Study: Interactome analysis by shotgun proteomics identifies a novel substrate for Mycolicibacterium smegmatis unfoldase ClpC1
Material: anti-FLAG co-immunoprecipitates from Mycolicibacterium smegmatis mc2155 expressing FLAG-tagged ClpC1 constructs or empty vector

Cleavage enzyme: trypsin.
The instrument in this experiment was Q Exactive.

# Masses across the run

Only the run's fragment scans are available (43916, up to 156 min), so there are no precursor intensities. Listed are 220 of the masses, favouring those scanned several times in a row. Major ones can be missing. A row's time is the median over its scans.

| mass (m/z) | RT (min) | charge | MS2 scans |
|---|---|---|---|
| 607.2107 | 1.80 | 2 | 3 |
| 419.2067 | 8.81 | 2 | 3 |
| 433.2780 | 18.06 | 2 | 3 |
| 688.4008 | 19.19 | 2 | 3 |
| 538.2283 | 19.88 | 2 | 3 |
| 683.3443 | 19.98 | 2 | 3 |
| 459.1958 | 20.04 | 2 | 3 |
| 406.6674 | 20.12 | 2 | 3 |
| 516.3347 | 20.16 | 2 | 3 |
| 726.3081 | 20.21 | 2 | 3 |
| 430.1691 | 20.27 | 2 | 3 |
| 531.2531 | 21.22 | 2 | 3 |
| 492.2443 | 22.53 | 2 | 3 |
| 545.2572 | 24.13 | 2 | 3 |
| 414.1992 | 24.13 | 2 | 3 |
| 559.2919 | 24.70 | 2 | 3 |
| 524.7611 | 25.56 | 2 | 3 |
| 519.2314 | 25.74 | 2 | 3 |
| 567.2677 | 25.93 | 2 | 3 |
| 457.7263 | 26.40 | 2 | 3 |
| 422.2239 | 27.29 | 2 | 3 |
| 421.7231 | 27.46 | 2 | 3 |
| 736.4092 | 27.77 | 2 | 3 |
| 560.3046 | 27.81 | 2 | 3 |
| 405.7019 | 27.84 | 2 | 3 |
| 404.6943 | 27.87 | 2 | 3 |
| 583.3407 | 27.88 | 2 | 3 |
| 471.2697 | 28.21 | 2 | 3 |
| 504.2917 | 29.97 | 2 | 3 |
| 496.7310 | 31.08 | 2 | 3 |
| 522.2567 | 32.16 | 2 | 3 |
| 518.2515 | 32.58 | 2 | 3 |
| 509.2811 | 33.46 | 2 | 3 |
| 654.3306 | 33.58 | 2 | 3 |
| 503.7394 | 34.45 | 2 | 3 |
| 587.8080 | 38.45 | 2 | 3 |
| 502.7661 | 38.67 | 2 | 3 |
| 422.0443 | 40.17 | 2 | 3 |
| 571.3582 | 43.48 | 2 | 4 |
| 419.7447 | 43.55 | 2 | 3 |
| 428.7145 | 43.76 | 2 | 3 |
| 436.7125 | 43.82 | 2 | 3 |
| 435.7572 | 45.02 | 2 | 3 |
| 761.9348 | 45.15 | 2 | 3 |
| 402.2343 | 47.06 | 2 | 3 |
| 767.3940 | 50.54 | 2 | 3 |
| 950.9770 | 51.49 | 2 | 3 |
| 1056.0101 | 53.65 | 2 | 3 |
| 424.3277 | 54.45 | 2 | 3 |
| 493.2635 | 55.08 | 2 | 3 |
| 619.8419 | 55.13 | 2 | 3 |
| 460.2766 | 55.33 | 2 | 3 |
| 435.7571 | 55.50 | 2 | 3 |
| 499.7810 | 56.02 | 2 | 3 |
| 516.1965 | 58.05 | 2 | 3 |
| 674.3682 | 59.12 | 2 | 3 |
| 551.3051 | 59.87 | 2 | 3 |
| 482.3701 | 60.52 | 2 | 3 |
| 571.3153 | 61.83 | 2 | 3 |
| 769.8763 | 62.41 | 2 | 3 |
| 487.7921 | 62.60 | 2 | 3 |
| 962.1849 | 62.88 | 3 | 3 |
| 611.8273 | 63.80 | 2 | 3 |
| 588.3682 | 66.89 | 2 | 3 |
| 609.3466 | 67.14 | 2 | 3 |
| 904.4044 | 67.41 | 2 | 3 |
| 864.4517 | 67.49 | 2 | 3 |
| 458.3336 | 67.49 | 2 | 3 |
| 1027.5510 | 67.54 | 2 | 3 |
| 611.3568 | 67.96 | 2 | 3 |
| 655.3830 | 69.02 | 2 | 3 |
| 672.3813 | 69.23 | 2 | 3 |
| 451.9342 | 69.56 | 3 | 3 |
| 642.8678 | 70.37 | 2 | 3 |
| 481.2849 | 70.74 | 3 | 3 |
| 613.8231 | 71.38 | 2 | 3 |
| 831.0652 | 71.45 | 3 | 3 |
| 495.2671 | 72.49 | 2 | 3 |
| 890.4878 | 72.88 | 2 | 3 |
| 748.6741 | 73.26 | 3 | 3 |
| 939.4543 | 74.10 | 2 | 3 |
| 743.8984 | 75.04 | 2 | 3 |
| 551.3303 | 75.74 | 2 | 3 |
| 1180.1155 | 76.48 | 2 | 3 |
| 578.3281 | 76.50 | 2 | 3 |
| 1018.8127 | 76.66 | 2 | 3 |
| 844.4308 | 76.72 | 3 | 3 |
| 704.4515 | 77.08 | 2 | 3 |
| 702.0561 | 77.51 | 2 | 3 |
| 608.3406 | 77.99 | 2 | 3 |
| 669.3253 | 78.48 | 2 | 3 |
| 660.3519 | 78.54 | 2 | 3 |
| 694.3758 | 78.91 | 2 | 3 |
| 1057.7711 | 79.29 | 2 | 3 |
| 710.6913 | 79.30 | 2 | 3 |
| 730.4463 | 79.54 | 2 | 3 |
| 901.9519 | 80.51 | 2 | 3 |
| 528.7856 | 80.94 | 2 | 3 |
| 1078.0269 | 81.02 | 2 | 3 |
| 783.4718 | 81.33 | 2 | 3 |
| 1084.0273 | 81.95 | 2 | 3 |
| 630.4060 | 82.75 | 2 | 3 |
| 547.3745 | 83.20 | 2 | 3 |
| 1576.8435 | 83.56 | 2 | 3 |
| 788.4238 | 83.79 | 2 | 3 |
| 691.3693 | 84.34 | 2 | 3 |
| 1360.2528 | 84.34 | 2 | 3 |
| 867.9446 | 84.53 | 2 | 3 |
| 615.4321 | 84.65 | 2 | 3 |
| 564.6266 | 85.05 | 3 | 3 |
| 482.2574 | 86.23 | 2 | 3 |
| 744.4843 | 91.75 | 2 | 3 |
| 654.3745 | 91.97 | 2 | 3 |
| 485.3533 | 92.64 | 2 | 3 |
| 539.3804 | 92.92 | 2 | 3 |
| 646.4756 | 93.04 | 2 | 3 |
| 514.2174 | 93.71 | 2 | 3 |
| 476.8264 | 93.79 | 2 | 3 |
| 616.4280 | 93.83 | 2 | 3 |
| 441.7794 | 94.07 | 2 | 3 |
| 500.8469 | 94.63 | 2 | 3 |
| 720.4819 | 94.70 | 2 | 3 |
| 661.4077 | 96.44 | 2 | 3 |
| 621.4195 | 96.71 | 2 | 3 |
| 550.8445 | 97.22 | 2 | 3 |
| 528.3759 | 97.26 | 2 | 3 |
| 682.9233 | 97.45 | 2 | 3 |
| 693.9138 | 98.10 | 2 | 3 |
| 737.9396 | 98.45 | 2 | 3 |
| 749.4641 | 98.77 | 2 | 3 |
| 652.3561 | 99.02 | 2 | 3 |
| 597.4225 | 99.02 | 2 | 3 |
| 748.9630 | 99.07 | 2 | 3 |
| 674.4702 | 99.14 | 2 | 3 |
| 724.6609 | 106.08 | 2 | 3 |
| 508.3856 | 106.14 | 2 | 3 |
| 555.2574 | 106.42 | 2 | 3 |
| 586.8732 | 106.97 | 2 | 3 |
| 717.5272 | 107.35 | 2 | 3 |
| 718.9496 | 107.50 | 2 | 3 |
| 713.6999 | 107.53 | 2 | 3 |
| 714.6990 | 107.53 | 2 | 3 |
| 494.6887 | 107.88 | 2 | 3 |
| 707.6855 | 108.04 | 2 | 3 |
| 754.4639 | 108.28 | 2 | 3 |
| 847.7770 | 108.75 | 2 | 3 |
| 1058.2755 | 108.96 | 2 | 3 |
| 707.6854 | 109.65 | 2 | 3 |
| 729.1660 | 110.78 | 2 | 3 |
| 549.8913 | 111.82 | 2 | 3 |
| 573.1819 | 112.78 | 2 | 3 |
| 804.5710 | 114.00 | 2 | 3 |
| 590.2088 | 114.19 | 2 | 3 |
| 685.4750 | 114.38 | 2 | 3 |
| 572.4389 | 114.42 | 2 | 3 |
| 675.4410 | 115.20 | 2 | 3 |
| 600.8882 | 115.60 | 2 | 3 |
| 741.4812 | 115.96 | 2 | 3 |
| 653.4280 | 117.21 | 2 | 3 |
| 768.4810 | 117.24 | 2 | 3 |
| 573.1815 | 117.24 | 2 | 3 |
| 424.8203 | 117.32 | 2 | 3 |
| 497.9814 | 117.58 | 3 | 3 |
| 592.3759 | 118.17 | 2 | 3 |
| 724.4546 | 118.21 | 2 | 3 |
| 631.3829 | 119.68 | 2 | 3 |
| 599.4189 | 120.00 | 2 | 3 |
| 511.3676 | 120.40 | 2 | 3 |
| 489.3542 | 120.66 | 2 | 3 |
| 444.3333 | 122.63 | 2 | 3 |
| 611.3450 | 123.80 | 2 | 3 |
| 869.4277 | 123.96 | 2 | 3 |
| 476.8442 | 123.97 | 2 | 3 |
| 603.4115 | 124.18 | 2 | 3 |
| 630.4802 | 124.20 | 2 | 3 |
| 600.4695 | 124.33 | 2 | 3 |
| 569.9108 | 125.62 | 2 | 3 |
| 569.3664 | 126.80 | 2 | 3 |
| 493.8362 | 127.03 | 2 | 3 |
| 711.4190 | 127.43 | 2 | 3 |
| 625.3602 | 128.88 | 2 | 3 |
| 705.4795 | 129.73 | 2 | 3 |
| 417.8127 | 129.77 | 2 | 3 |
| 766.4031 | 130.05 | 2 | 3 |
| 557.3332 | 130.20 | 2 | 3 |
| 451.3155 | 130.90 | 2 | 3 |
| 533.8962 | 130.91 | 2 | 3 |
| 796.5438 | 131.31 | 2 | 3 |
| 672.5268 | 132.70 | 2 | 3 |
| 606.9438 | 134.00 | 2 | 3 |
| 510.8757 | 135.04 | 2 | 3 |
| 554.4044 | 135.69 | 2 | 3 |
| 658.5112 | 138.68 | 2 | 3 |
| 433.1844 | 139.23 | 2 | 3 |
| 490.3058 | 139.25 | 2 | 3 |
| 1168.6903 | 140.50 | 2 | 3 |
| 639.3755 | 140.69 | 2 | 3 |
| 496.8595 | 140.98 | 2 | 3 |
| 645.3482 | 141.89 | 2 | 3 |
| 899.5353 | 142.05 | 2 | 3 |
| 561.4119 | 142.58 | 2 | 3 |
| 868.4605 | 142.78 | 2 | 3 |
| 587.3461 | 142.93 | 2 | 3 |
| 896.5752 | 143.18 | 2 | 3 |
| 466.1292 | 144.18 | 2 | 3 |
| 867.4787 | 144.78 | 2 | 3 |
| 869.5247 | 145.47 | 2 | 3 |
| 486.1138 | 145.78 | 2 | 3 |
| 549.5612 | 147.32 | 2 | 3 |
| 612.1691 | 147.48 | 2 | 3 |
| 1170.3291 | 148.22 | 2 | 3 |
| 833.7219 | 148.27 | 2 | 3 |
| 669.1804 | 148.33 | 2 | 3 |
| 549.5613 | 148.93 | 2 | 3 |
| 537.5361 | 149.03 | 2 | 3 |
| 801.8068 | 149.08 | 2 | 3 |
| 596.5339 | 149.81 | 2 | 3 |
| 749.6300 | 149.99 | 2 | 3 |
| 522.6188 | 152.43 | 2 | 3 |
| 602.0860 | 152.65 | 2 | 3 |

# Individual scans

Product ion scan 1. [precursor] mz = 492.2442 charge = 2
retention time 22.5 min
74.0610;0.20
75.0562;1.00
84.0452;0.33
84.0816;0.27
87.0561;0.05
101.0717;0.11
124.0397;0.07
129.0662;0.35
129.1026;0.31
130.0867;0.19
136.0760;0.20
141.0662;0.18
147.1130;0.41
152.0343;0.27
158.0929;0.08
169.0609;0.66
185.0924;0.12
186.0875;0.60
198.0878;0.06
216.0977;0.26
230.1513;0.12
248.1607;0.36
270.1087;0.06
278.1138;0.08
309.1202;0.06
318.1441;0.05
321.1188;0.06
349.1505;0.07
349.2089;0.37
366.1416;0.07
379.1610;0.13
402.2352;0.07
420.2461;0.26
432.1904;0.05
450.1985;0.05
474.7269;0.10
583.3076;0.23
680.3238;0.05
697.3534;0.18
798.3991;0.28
Candidate sequences:
1. GQTNYATTK (confident)
Protein: 3-oxoacyl-acyl-carrier protein reductase FabG4 (fabG4, I7G1P3)
Interpreted peaks: 147.1130: y(1); 248.1607: y(2); 349.2089: y(3); 420.2461: y(4); 583.3076: y(5); 697.3534: y(6); 798.3991: y(7); 186.0875: b(2); 129.1026: y(1)-H2O; 130.0867: y(1)-NH3; 230.1513: y(2)-H2O; 402.2352: y(4)-H2O; 680.3238: y(6)-NH3; 169.0609: b(2)-NH3; 270.1087: b(3)-NH3; 158.0929: a(2); 198.0878: TN-H2O internal; 216.0977: TN internal; 278.1138: NY internal; 349.1505: NYA internal; 379.1610: TNY internal; 450.1985: TNYA internal; 74.0610: immonium T; 84.0452: immonium Q-NH3; 84.0816: immonium K-NH3; 87.0561: immonium N; 101.0717: immonium Q; 136.0760: immonium Y

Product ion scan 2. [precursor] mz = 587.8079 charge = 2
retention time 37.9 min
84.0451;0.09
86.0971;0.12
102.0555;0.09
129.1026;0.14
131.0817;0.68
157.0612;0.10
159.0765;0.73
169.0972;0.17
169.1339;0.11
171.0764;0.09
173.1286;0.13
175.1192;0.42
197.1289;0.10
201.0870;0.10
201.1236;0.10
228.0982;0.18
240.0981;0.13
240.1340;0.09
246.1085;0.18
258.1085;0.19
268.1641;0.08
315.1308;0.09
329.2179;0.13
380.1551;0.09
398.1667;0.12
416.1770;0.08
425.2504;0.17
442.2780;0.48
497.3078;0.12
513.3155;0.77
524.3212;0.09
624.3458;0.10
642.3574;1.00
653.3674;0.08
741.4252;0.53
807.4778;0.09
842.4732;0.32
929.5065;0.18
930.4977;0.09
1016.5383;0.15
Candidate sequences:
1. SASSTVEAPVAR (confident)
Protein: Translation initiation factor IF-2 (infB, I7FJV9)
Interpreted peaks: 175.1192: y(1); 442.2780: y(4); 513.3155: y(5); 642.3574: y(6); 741.4252: y(7); 842.4732: y(8); 929.5065: y(9); 1016.5383: y(10); 159.0765: b(2); 246.1085: b(3); 425.2504: y(4)-NH3; 624.3458: y(6)-H2O; 228.0982: b(3)-H2O; 315.1308: b(4)-H2O; 416.1770: b(5)-H2O; 131.0817: a(2); 169.0972: AP internal; 169.1339: PV-CO internal; 173.1286: TV-CO internal; 197.1289: PV internal; 201.0870: EA internal; 201.1236: TV internal; 268.1641: APV internal; 84.0451: immonium E-H2O; 102.0555: immonium E

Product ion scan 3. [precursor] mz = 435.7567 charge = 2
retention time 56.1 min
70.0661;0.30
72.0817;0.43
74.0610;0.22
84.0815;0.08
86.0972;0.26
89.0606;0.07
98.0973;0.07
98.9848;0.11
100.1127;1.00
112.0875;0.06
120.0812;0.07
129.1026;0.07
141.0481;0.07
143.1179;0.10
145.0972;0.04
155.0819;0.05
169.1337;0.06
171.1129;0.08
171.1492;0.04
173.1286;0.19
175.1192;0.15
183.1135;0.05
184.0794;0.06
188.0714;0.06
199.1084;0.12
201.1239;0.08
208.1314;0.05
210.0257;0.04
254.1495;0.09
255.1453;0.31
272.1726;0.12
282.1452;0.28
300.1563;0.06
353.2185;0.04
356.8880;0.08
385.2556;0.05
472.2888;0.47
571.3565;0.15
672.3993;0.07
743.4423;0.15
Candidate sequences:
1. (fo)-VATVSLPR (probable)
Protein: Trypsin (P00761, Sus scrofa), a common contaminant
Interpreted peaks: 175.1192: y(1); 272.1726: y(2); 385.2556: y(3); 472.2888: y(4); 571.3565: y(5); 672.3993: y(6); 743.4423: y(7); 199.1084: b(2); 300.1563: b(3); 255.1453: y(2)-NH3; 282.1452: b(3)-H2O; 171.1129: a(2); 173.1286: TV-CO internal; 183.1135: TV-H2O internal; 201.1239: TV internal; 70.0661: immonium P; 72.0817: immonium V; 74.0610: immonium T; 86.0972: immonium L/I; 112.0875: immonium R-NH3

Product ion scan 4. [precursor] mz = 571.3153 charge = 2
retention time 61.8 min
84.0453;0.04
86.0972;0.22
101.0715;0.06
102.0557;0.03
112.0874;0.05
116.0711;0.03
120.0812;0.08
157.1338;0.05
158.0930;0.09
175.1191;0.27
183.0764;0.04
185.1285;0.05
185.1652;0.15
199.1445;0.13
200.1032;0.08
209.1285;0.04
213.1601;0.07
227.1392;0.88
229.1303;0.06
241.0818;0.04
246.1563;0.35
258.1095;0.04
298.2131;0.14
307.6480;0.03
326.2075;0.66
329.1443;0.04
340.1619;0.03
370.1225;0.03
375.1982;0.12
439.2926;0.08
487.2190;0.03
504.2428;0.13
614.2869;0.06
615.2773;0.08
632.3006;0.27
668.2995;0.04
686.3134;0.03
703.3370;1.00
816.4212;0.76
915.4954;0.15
Candidate sequences:
1. (fo)-VVVLAQEEAR (probable)
Protein: ATP-dependent Clp protease ATP-binding subunit ClpC1 (clpC1, A0R574)
Interpreted peaks: 175.1191: y(1); 246.1563: y(2); 375.1982: y(3); 504.2428: y(4); 632.3006: y(5); 703.3370: y(6); 816.4212: y(7); 915.4954: y(8); 227.1392: b(2); 326.2075: b(3); 439.2926: b(4); 158.0930: y(1)-NH3; 229.1303: y(2)-NH3; 487.2190: y(4)-NH3; 614.2869: y(5)-H2O; 615.2773: y(5)-NH3; 307.6480: y(5)-H2O²⁺; 686.3134: y(6)-NH3; 209.1285: b(2)-H2O; 199.1445: a(2); 298.2131: a(3); 157.1338: LA-CO internal; 185.1285: LA internal; 185.1652: VL-CO internal; 200.1032: AQ internal; 213.1601: VL internal; 258.1095: QE internal; 329.1443: AQE internal; 84.0453: immonium E-H2O; 86.0972: immonium L/I; 101.0715: immonium Q; 102.0557: immonium E; 112.0874: immonium R-NH3

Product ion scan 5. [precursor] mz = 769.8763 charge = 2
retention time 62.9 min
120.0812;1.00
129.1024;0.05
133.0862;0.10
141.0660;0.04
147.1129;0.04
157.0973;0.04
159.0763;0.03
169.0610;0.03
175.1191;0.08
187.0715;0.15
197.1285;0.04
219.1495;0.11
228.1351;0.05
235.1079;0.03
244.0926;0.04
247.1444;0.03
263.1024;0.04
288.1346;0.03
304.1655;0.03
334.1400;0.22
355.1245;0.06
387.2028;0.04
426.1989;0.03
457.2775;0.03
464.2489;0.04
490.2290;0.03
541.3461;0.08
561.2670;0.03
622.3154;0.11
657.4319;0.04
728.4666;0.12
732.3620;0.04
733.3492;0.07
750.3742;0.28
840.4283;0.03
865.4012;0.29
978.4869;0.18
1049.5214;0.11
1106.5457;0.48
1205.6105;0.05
Candidate sequences:
1. ADFVGAIDQGTTSTR (confident)
Protein: Glycerol kinase (glpK, I7FVN6)
Interpreted peaks: 175.1191: y(1); 464.2489: y(4); 622.3154: y(6); 750.3742: y(7); 865.4012: y(8); 978.4869: y(9); 1049.5214: y(10); 1106.5457: y(11); 1205.6105: y(12); 187.0715: b(2); 334.1400: b(3); 490.2290: b(5); 561.2670: b(6); 732.3620: y(7)-H2O; 733.3492: y(7)-NH3; 169.0610: b(2)-H2O; 159.0763: a(2); 129.1024: VG-CO internal; 157.0973: VG internal; 219.1495: FV-CO internal; 228.1351: VGA internal; 235.1079: DF-CO internal; 244.0926: DQ internal; 247.1444: FV internal; 263.1024: DF internal; 304.1655: FVG internal; 120.0812: immonium F

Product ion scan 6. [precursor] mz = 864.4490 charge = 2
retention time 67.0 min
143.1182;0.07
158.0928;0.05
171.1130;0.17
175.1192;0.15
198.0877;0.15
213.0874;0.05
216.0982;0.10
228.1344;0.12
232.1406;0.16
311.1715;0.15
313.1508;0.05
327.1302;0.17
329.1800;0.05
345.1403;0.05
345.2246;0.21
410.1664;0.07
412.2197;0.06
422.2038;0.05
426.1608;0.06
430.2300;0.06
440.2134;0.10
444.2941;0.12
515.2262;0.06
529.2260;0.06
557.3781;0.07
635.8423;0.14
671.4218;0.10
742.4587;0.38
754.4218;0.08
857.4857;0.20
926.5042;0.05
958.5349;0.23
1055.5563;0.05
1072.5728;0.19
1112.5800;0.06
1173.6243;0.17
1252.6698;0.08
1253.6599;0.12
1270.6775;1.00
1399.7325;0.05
Candidate sequences:
1. LGGTEPTNTDANLVLGR (confident)
Protein: 5-oxoprolinase (ATP-hydrolyzing) (MSMEI_3879, I7G417)
Interpreted peaks: 175.1192: y(1); 232.1406: y(2); 345.2246: y(3); 444.2941: y(4); 557.3781: y(5); 671.4218: y(6); 742.4587: y(7); 857.4857: y(8); 958.5349: y(9); 1072.5728: y(10); 1173.6243: y(11); 1270.6775: y(12); 635.8423: y(12)²⁺; 1399.7325: y(13); 171.1130: b(2); 228.1344: b(3); 329.1800: b(4); 158.0928: y(1)-NH3; 1055.5563: y(10)-NH3; 1252.6698: y(12)-H2O; 1253.6599: y(12)-NH3; 311.1715: b(4)-H2O; 440.2134: b(5)-H2O; 143.1182: a(2); 198.0877: TN-H2O internal; 216.0982: TN internal; 313.1508: PTN internal; 345.1403: GGTE internal; 529.2260: PTNTD internal

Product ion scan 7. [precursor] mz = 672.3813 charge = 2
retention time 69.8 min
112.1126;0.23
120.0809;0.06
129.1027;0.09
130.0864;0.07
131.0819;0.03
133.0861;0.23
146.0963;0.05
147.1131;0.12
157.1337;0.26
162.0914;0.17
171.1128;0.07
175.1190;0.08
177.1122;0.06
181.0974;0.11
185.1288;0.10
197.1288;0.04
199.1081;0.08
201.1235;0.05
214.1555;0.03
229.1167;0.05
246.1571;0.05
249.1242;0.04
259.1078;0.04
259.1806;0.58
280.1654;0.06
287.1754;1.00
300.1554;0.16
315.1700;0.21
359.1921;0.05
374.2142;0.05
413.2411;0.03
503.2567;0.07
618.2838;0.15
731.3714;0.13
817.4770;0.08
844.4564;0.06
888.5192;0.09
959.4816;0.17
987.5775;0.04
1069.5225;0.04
Candidate sequences:
1. SAPTVAGLATNTLK (probable)
Protein: Fatty acid synthase (MSMEI_4637, I7GCU8)
Interpreted peaks: 147.1131: y(1); 817.4770: y(8); 888.5192: y(9); 987.5775: y(10); 129.1027: y(1)-H2O; 130.0864: y(1)-NH3; 131.0819: a(2)

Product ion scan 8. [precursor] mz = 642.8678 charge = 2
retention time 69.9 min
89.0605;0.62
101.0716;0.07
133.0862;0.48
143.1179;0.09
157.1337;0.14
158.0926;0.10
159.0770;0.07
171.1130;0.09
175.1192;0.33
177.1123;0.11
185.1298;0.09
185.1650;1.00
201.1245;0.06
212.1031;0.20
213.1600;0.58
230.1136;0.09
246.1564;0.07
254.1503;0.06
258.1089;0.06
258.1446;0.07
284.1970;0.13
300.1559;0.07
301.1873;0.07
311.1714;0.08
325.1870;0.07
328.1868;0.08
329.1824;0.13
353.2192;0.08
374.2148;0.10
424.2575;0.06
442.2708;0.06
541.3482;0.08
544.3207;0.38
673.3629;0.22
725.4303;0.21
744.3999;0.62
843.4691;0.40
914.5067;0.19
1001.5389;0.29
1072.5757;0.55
Candidate sequences:
1. VIASAVAEGLQAR (confident)
Protein: Small ribosomal subunit protein uS2 (rpsB, A0QVB8)
Interpreted peaks: 175.1192: y(1); 246.1564: y(2); 374.2148: y(3); 544.3207: y(5); 673.3629: y(6); 744.3999: y(7); 843.4691: y(8); 914.5067: y(9); 1001.5389: y(10); 1072.5757: y(11); 213.1600: b(2); 284.1970: b(3); 442.2708: b(5); 158.0926: y(1)-NH3; 353.2192: b(4)-H2O; 424.2575: b(5)-H2O; 185.1650: a(2); 143.1179: AV-CO internal; 157.1337: IA-CO internal; 159.0770: AS internal; 171.1130: AV internal; 185.1298: IA internal; 212.1031: ASA-H2O internal; 230.1136: ASA internal; 258.1089: AEG internal; 258.1446: SAV internal; 300.1559: VAE internal; 329.1824: ASAV internal; 101.0716: immonium Q

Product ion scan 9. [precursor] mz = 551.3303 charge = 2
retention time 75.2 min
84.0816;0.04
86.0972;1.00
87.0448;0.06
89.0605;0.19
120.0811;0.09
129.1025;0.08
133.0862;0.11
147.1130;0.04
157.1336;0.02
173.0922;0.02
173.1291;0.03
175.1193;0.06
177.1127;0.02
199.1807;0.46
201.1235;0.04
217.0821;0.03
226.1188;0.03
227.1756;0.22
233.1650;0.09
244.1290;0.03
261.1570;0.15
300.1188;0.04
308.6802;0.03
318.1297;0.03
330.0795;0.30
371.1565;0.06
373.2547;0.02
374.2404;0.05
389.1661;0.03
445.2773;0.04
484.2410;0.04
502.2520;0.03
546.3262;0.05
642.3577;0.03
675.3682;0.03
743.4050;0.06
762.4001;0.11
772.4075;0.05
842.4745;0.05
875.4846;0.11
Candidate sequences:
1. LLLSETALNK (confident)
Protein: ATP synthase subunit b-delta (atpFH, A0R203)
Interpreted peaks: 147.1130: y(1); 261.1570: y(2); 374.2404: y(3); 445.2773: y(4); 546.3262: y(5); 675.3682: y(6); 762.4001: y(7); 875.4846: y(8); 227.1756: b(2); 129.1025: y(1)-H2O; 244.1290: y(2)-NH3; 199.1807: a(2); 173.0922: TA internal; 173.1291: LS-CO internal; 201.1235: LS internal; 217.0821: SE internal; 300.1188: SET-H2O internal; 318.1297: SET internal; 389.1661: SETA internal; 84.0816: immonium K-NH3; 86.0972: immonium L/I

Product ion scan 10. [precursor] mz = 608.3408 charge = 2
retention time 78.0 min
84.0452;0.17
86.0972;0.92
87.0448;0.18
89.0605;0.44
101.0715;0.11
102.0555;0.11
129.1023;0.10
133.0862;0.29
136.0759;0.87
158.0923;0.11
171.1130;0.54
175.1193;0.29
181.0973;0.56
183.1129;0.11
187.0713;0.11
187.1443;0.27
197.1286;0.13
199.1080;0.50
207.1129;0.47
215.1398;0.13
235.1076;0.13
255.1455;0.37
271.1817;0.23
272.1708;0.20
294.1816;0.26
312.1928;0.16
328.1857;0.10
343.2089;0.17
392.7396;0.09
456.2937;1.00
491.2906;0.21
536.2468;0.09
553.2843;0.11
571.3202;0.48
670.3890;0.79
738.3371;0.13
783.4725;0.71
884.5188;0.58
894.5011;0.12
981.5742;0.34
Candidate sequences:
1. YAPTIVDLAPR (confident)
Protein: Succinate dehydrogenase flavoprotein subunit (sdhA, I7FYK4)
Interpreted peaks: 175.1193: y(1); 272.1708: y(2); 343.2089: y(3); 456.2937: y(4); 571.3202: y(5); 670.3890: y(6); 783.4725: y(7); 884.5188: y(8); 981.5742: y(9); 491.2906: y(9)²⁺; 235.1076: b(2); 158.0923: y(1)-NH3; 255.1455: y(2)-NH3; 207.1129: a(2); 171.1130: PT-CO internal; 181.0973: PT-H2O internal; 187.1443: TI-CO internal; 197.1286: TI-H2O internal; 199.1080: PT internal; 215.1398: TI internal; 294.1816: PTI-H2O internal; 312.1928: PTI internal; 328.1857: IVD internal; 86.0972: immonium L/I; 136.0759: immonium Y

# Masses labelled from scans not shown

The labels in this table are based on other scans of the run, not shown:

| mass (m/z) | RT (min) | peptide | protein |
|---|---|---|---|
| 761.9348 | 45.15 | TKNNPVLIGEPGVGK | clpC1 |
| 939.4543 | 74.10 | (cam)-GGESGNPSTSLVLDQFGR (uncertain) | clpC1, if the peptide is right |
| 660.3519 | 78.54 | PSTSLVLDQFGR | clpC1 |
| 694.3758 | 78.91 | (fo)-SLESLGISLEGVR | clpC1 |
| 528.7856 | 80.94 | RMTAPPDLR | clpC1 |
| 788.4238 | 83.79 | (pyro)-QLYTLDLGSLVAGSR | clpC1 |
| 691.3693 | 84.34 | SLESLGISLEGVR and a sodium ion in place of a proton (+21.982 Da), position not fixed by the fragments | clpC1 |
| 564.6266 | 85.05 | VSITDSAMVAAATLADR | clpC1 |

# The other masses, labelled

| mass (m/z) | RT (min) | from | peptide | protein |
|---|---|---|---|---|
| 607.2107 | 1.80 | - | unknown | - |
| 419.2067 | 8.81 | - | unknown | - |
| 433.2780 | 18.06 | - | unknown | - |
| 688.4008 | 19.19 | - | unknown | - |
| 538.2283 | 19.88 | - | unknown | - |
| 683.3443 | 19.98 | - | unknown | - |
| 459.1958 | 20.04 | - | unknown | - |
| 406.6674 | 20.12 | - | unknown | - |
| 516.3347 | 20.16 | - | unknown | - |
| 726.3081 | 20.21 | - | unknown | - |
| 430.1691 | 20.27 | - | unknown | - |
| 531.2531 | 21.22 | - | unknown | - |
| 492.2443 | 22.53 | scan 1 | GQTNYATTK | fabG4 |
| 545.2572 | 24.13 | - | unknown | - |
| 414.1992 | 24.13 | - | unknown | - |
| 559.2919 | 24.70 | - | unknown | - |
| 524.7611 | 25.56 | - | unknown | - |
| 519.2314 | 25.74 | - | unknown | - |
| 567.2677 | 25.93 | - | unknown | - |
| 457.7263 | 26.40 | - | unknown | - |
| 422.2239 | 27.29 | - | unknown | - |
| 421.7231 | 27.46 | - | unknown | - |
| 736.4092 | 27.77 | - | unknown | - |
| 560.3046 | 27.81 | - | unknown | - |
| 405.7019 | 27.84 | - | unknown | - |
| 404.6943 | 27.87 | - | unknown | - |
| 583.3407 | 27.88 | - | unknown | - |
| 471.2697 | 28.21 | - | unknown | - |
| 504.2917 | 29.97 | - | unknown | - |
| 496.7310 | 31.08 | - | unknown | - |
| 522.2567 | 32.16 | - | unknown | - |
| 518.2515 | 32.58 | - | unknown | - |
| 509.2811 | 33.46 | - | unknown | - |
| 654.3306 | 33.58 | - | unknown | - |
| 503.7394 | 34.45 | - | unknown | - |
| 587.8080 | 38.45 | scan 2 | SASSTVEAPVAR | infB |
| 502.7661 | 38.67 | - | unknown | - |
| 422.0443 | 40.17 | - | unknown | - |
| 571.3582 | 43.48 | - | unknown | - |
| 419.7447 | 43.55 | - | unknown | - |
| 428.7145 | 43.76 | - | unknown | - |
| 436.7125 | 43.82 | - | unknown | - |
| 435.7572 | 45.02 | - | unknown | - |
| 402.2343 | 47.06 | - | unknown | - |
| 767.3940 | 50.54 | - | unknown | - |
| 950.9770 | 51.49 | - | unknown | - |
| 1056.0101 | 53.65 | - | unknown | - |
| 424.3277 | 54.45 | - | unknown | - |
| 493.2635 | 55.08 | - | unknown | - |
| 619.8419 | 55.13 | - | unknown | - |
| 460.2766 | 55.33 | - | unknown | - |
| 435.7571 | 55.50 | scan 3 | (fo)-VATVSLPR | Trypsin (P00761) of Sus scrofa, a contaminant |
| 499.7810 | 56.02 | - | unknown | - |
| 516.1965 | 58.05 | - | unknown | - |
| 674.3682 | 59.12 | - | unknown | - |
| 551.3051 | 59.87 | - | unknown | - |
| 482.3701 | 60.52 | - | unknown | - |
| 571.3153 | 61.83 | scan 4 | (fo)-VVVLAQEEAR | clpC1 |
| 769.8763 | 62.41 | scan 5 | ADFVGAIDQGTTSTR | glpK |
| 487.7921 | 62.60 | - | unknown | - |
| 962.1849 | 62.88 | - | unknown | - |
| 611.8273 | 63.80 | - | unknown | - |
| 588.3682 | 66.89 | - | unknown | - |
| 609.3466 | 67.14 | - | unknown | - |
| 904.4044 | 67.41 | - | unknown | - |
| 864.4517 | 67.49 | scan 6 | LGGTEPTNTDANLVLGR | 5-oxoprolinase (ATP-hydrolyzing) (I7G417) |
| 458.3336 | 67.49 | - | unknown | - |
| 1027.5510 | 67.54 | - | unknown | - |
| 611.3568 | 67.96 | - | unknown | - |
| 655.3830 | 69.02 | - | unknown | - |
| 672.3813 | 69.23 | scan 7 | SAPTVAGLATNTLK | Fatty acid synthase (I7GCU8) |
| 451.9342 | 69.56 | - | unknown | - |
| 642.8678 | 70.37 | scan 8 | VIASAVAEGLQAR | rpsB |
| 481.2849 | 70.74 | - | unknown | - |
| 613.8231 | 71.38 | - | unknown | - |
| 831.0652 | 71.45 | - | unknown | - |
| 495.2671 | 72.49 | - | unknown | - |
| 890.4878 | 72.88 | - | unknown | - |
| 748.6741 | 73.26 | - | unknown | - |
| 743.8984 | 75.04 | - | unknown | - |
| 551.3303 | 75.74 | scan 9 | LLLSETALNK | atpFH |
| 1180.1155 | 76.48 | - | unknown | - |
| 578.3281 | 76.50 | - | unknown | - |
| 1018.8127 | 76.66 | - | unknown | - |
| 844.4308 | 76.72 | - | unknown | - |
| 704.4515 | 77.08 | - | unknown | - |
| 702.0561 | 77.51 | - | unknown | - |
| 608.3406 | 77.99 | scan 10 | YAPTIVDLAPR | sdhA |
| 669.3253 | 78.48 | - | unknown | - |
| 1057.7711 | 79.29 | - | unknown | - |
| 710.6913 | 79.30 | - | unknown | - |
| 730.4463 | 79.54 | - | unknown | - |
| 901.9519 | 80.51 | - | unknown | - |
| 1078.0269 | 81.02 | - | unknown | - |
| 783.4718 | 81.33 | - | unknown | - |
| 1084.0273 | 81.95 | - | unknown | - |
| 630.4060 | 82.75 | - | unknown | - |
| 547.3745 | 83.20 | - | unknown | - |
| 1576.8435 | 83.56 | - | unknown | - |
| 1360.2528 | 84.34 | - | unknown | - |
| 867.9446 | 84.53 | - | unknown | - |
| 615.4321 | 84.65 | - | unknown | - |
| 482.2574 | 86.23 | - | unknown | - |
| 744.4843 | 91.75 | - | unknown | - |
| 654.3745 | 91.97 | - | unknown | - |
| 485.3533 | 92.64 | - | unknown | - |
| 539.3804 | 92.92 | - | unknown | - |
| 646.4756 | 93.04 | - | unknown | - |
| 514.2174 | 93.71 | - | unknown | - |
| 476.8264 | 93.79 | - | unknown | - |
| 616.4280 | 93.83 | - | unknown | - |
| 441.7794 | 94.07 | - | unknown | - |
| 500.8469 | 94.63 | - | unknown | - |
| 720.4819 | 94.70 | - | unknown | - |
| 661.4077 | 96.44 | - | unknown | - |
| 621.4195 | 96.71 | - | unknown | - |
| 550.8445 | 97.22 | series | probably an ethoxylated polymer, one of a series 44.026 Da apart in neutral mass | - |
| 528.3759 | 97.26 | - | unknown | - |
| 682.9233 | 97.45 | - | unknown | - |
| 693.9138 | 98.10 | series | probably an ethoxylated polymer, one of a series 44.026 Da apart in neutral mass | - |
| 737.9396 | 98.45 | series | probably an ethoxylated polymer, one of a series 44.026 Da apart in neutral mass | - |
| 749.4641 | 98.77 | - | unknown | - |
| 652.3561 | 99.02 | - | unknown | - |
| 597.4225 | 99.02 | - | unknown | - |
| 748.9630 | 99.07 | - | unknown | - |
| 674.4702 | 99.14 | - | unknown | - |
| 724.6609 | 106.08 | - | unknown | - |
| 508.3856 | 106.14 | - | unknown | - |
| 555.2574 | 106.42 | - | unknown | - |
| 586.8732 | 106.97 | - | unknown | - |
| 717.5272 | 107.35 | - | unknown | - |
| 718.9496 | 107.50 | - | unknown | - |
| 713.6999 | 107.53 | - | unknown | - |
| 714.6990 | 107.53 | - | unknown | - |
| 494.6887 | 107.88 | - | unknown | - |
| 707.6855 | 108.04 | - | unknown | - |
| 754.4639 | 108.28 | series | probably an ethoxylated polymer, one of a series 44.026 Da apart in neutral mass | - |
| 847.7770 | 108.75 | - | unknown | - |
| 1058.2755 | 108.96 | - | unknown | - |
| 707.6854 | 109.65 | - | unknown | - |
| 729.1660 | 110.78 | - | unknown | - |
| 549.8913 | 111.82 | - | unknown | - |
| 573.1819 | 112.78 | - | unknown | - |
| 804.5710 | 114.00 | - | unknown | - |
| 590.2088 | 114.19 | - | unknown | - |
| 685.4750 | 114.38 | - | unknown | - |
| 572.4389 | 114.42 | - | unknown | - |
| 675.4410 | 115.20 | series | probably an ethoxylated polymer, one of a series 44.026 Da apart in neutral mass | - |
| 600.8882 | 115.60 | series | probably an ethoxylated polymer, one of a series 44.026 Da apart in neutral mass | - |
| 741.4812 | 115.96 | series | probably an ethoxylated polymer, one of a series 44.026 Da apart in neutral mass | - |
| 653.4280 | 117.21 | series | probably an ethoxylated polymer, one of a series 44.026 Da apart in neutral mass | - |
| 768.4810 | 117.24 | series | probably an ethoxylated polymer, one of a series 44.026 Da apart in neutral mass | - |
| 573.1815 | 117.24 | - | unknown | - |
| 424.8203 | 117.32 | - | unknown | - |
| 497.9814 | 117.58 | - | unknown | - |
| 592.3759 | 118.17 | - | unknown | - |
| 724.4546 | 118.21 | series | probably an ethoxylated polymer, one of a series 44.026 Da apart in neutral mass | - |
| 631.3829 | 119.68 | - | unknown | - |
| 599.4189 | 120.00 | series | probably an ethoxylated polymer, one of a series 44.026 Da apart in neutral mass | - |
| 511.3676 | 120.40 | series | probably an ethoxylated polymer, one of a series 44.026 Da apart in neutral mass | - |
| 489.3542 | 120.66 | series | probably an ethoxylated polymer, one of a series 44.026 Da apart in neutral mass | - |
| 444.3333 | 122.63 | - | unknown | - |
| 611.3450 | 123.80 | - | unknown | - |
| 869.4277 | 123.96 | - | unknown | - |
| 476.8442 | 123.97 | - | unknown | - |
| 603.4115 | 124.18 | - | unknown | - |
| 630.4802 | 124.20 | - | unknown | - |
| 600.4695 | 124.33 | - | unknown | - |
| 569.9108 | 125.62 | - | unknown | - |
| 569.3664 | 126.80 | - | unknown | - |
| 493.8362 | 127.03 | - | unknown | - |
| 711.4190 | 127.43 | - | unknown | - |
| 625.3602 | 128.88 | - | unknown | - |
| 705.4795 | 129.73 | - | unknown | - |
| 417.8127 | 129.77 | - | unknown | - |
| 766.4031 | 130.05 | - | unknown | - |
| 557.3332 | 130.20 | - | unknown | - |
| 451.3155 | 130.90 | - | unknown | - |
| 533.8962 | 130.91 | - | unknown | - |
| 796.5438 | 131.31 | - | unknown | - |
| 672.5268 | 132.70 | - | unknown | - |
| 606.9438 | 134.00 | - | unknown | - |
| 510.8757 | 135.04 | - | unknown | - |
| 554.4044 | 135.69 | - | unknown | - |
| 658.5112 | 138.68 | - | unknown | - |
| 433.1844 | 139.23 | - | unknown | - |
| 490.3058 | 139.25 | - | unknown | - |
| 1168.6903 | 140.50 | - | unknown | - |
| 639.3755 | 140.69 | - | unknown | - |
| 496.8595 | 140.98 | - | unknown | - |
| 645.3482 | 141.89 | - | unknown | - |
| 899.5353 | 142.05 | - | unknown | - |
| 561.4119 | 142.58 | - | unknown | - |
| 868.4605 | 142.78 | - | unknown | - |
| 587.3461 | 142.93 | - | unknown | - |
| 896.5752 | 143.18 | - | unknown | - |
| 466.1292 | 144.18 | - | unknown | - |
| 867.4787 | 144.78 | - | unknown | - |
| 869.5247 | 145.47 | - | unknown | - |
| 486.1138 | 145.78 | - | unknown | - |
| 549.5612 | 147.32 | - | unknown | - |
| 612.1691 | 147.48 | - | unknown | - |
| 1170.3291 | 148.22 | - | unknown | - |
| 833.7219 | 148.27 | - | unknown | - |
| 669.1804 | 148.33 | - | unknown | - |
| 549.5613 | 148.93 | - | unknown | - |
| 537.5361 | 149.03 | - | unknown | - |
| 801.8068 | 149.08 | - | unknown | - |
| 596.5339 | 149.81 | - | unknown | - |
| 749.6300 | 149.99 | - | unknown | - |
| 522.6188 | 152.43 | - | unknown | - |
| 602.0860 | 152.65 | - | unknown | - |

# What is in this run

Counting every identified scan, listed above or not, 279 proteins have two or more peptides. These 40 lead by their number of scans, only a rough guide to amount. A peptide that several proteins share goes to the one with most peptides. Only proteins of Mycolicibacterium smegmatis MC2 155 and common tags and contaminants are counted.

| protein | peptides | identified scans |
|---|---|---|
| ATP-dependent Clp protease ATP-binding subunit ClpC1 (clpC1, A0R574) | 123 | 1833 |
| Trypsin (P00761, Sus scrofa), a common contaminant | 6 | 148 |
| Chaperonin GroEL 2 (groEL2, A0QQU5) | 32 | 124 |
| Translation initiation factor IF-2 (infB, I7FJV9) | 27 | 81 |
| Chaperonin GroEL 1 (groEL1, A0QSS4) | 18 | 67 |
| DNA-directed RNA polymerase subunit beta' (rpoC, A0QS66) | 42 | 61 |
| Keratin, type II cytoskeletal 1 (KRT1, P04264, Homo sapiens), a common contaminant | 23 | 52 |
| Extracellular solute-binding protein, family protein 5, putative (MSMEG_0643, A0QQ65) | 14 | 52 |
| ATP synthase subunit b-delta (atpFH, A0R203) | 20 | 43 |
| Fatty acid synthase (MSMEI_4637, I7GCU8) | 34 | 40 |
| Transcription termination factor Rho (rho, I7G6F1) | 26 | 39 |
| D-3-phosphoglycerate dehydrogenase (serA, I7FJ29) | 20 | 37 |
| Albumin (ALB, P02769, Bos taurus), a common contaminant | 17 | 37 |
| Alanine aminotransferase (aspC, I7G268) | 14 | 34 |
| Keratin, type I cytoskeletal 10 (KRT10, P13645, Homo sapiens), a common contaminant | 19 | 32 |
| Glycerol kinase (glpK, I7FVN6) | 12 | 29 |
| DNA-directed RNA polymerase subunit beta (rpoB, P60281) | 22 | 27 |
| Keratin, type I cytoskeletal 9 (KRT9, P35527, Homo sapiens), a common contaminant | 14 | 25 |
| Homoserine dehydrogenase (MSMEG_4957, A0R221) | 12 | 24 |
| 3-oxoacyl-acyl-carrier protein reductase FabG4 (fabG4, I7G1P3) | 11 | 23 |
| Extracellular ligand-binding receptor (MSMEI_2907, I7G843) | 10 | 23 |
| Ribonuclease E (rne, A0R152) | 14 | 21 |
| Extracellular ligand-binding receptor (MSMEI_3164, I7G1I1) | 11 | 21 |
| Geranylgeranyl reductase (MSMEI_0998, I7G7T9) | 11 | 21 |
| Elongation factor Tu (tuf, A0QS98) | 10 | 21 |
| Chaperone protein DnaK (dnaK, A0QQC8) | 17 | 20 |
| Polyketide synthase PKS13 (pks13, I7FMV0) | 17 | 19 |
| Small ribosomal subunit protein bS1 (rpsA, A0QYY6) | 15 | 19 |
| Elongation factor G (fusA, A4ZHU4) | 15 | 19 |
| 5-oxoprolinase (ATP-hydrolyzing) (MSMEI_3879, I7G417) | 9 | 19 |
| N-methylhydantoinase (MSMEI_3878, I7GB01) | 10 | 18 |
| Keratin, type II cytoskeletal 2 epidermal (KRT2, P35908, Homo sapiens), a common contaminant | 12 | 16 |
| Spfh domain/band 7 family protein, putative (MSMEG_1517, A0QSL1) | 10 | 16 |
| Amino acid carrier protein (MSMEG_1052, A0QRB1) | 6 | 16 |
| DNA topoisomerase 1 (topA, A0R5D9) | 15 | 15 |
| Biotin-dependent acyl-coenzyme A carboxylase alpha3 subunit (accA3, I7G6G9) | 12 | 15 |
| Magnesium chelatase (MSMEG_5512, A0R3L1) | 12 | 15 |
| Succinate dehydrogenase flavoprotein subunit (sdhA, I7FYK4) | 10 | 15 |
| RNA helicase (rhlE, I7G5C3) | 10 | 15 |
| Cytochrome bc1 complex Rieske iron-sulfur subunit (qcrA, I7GD61) | 10 | 14 |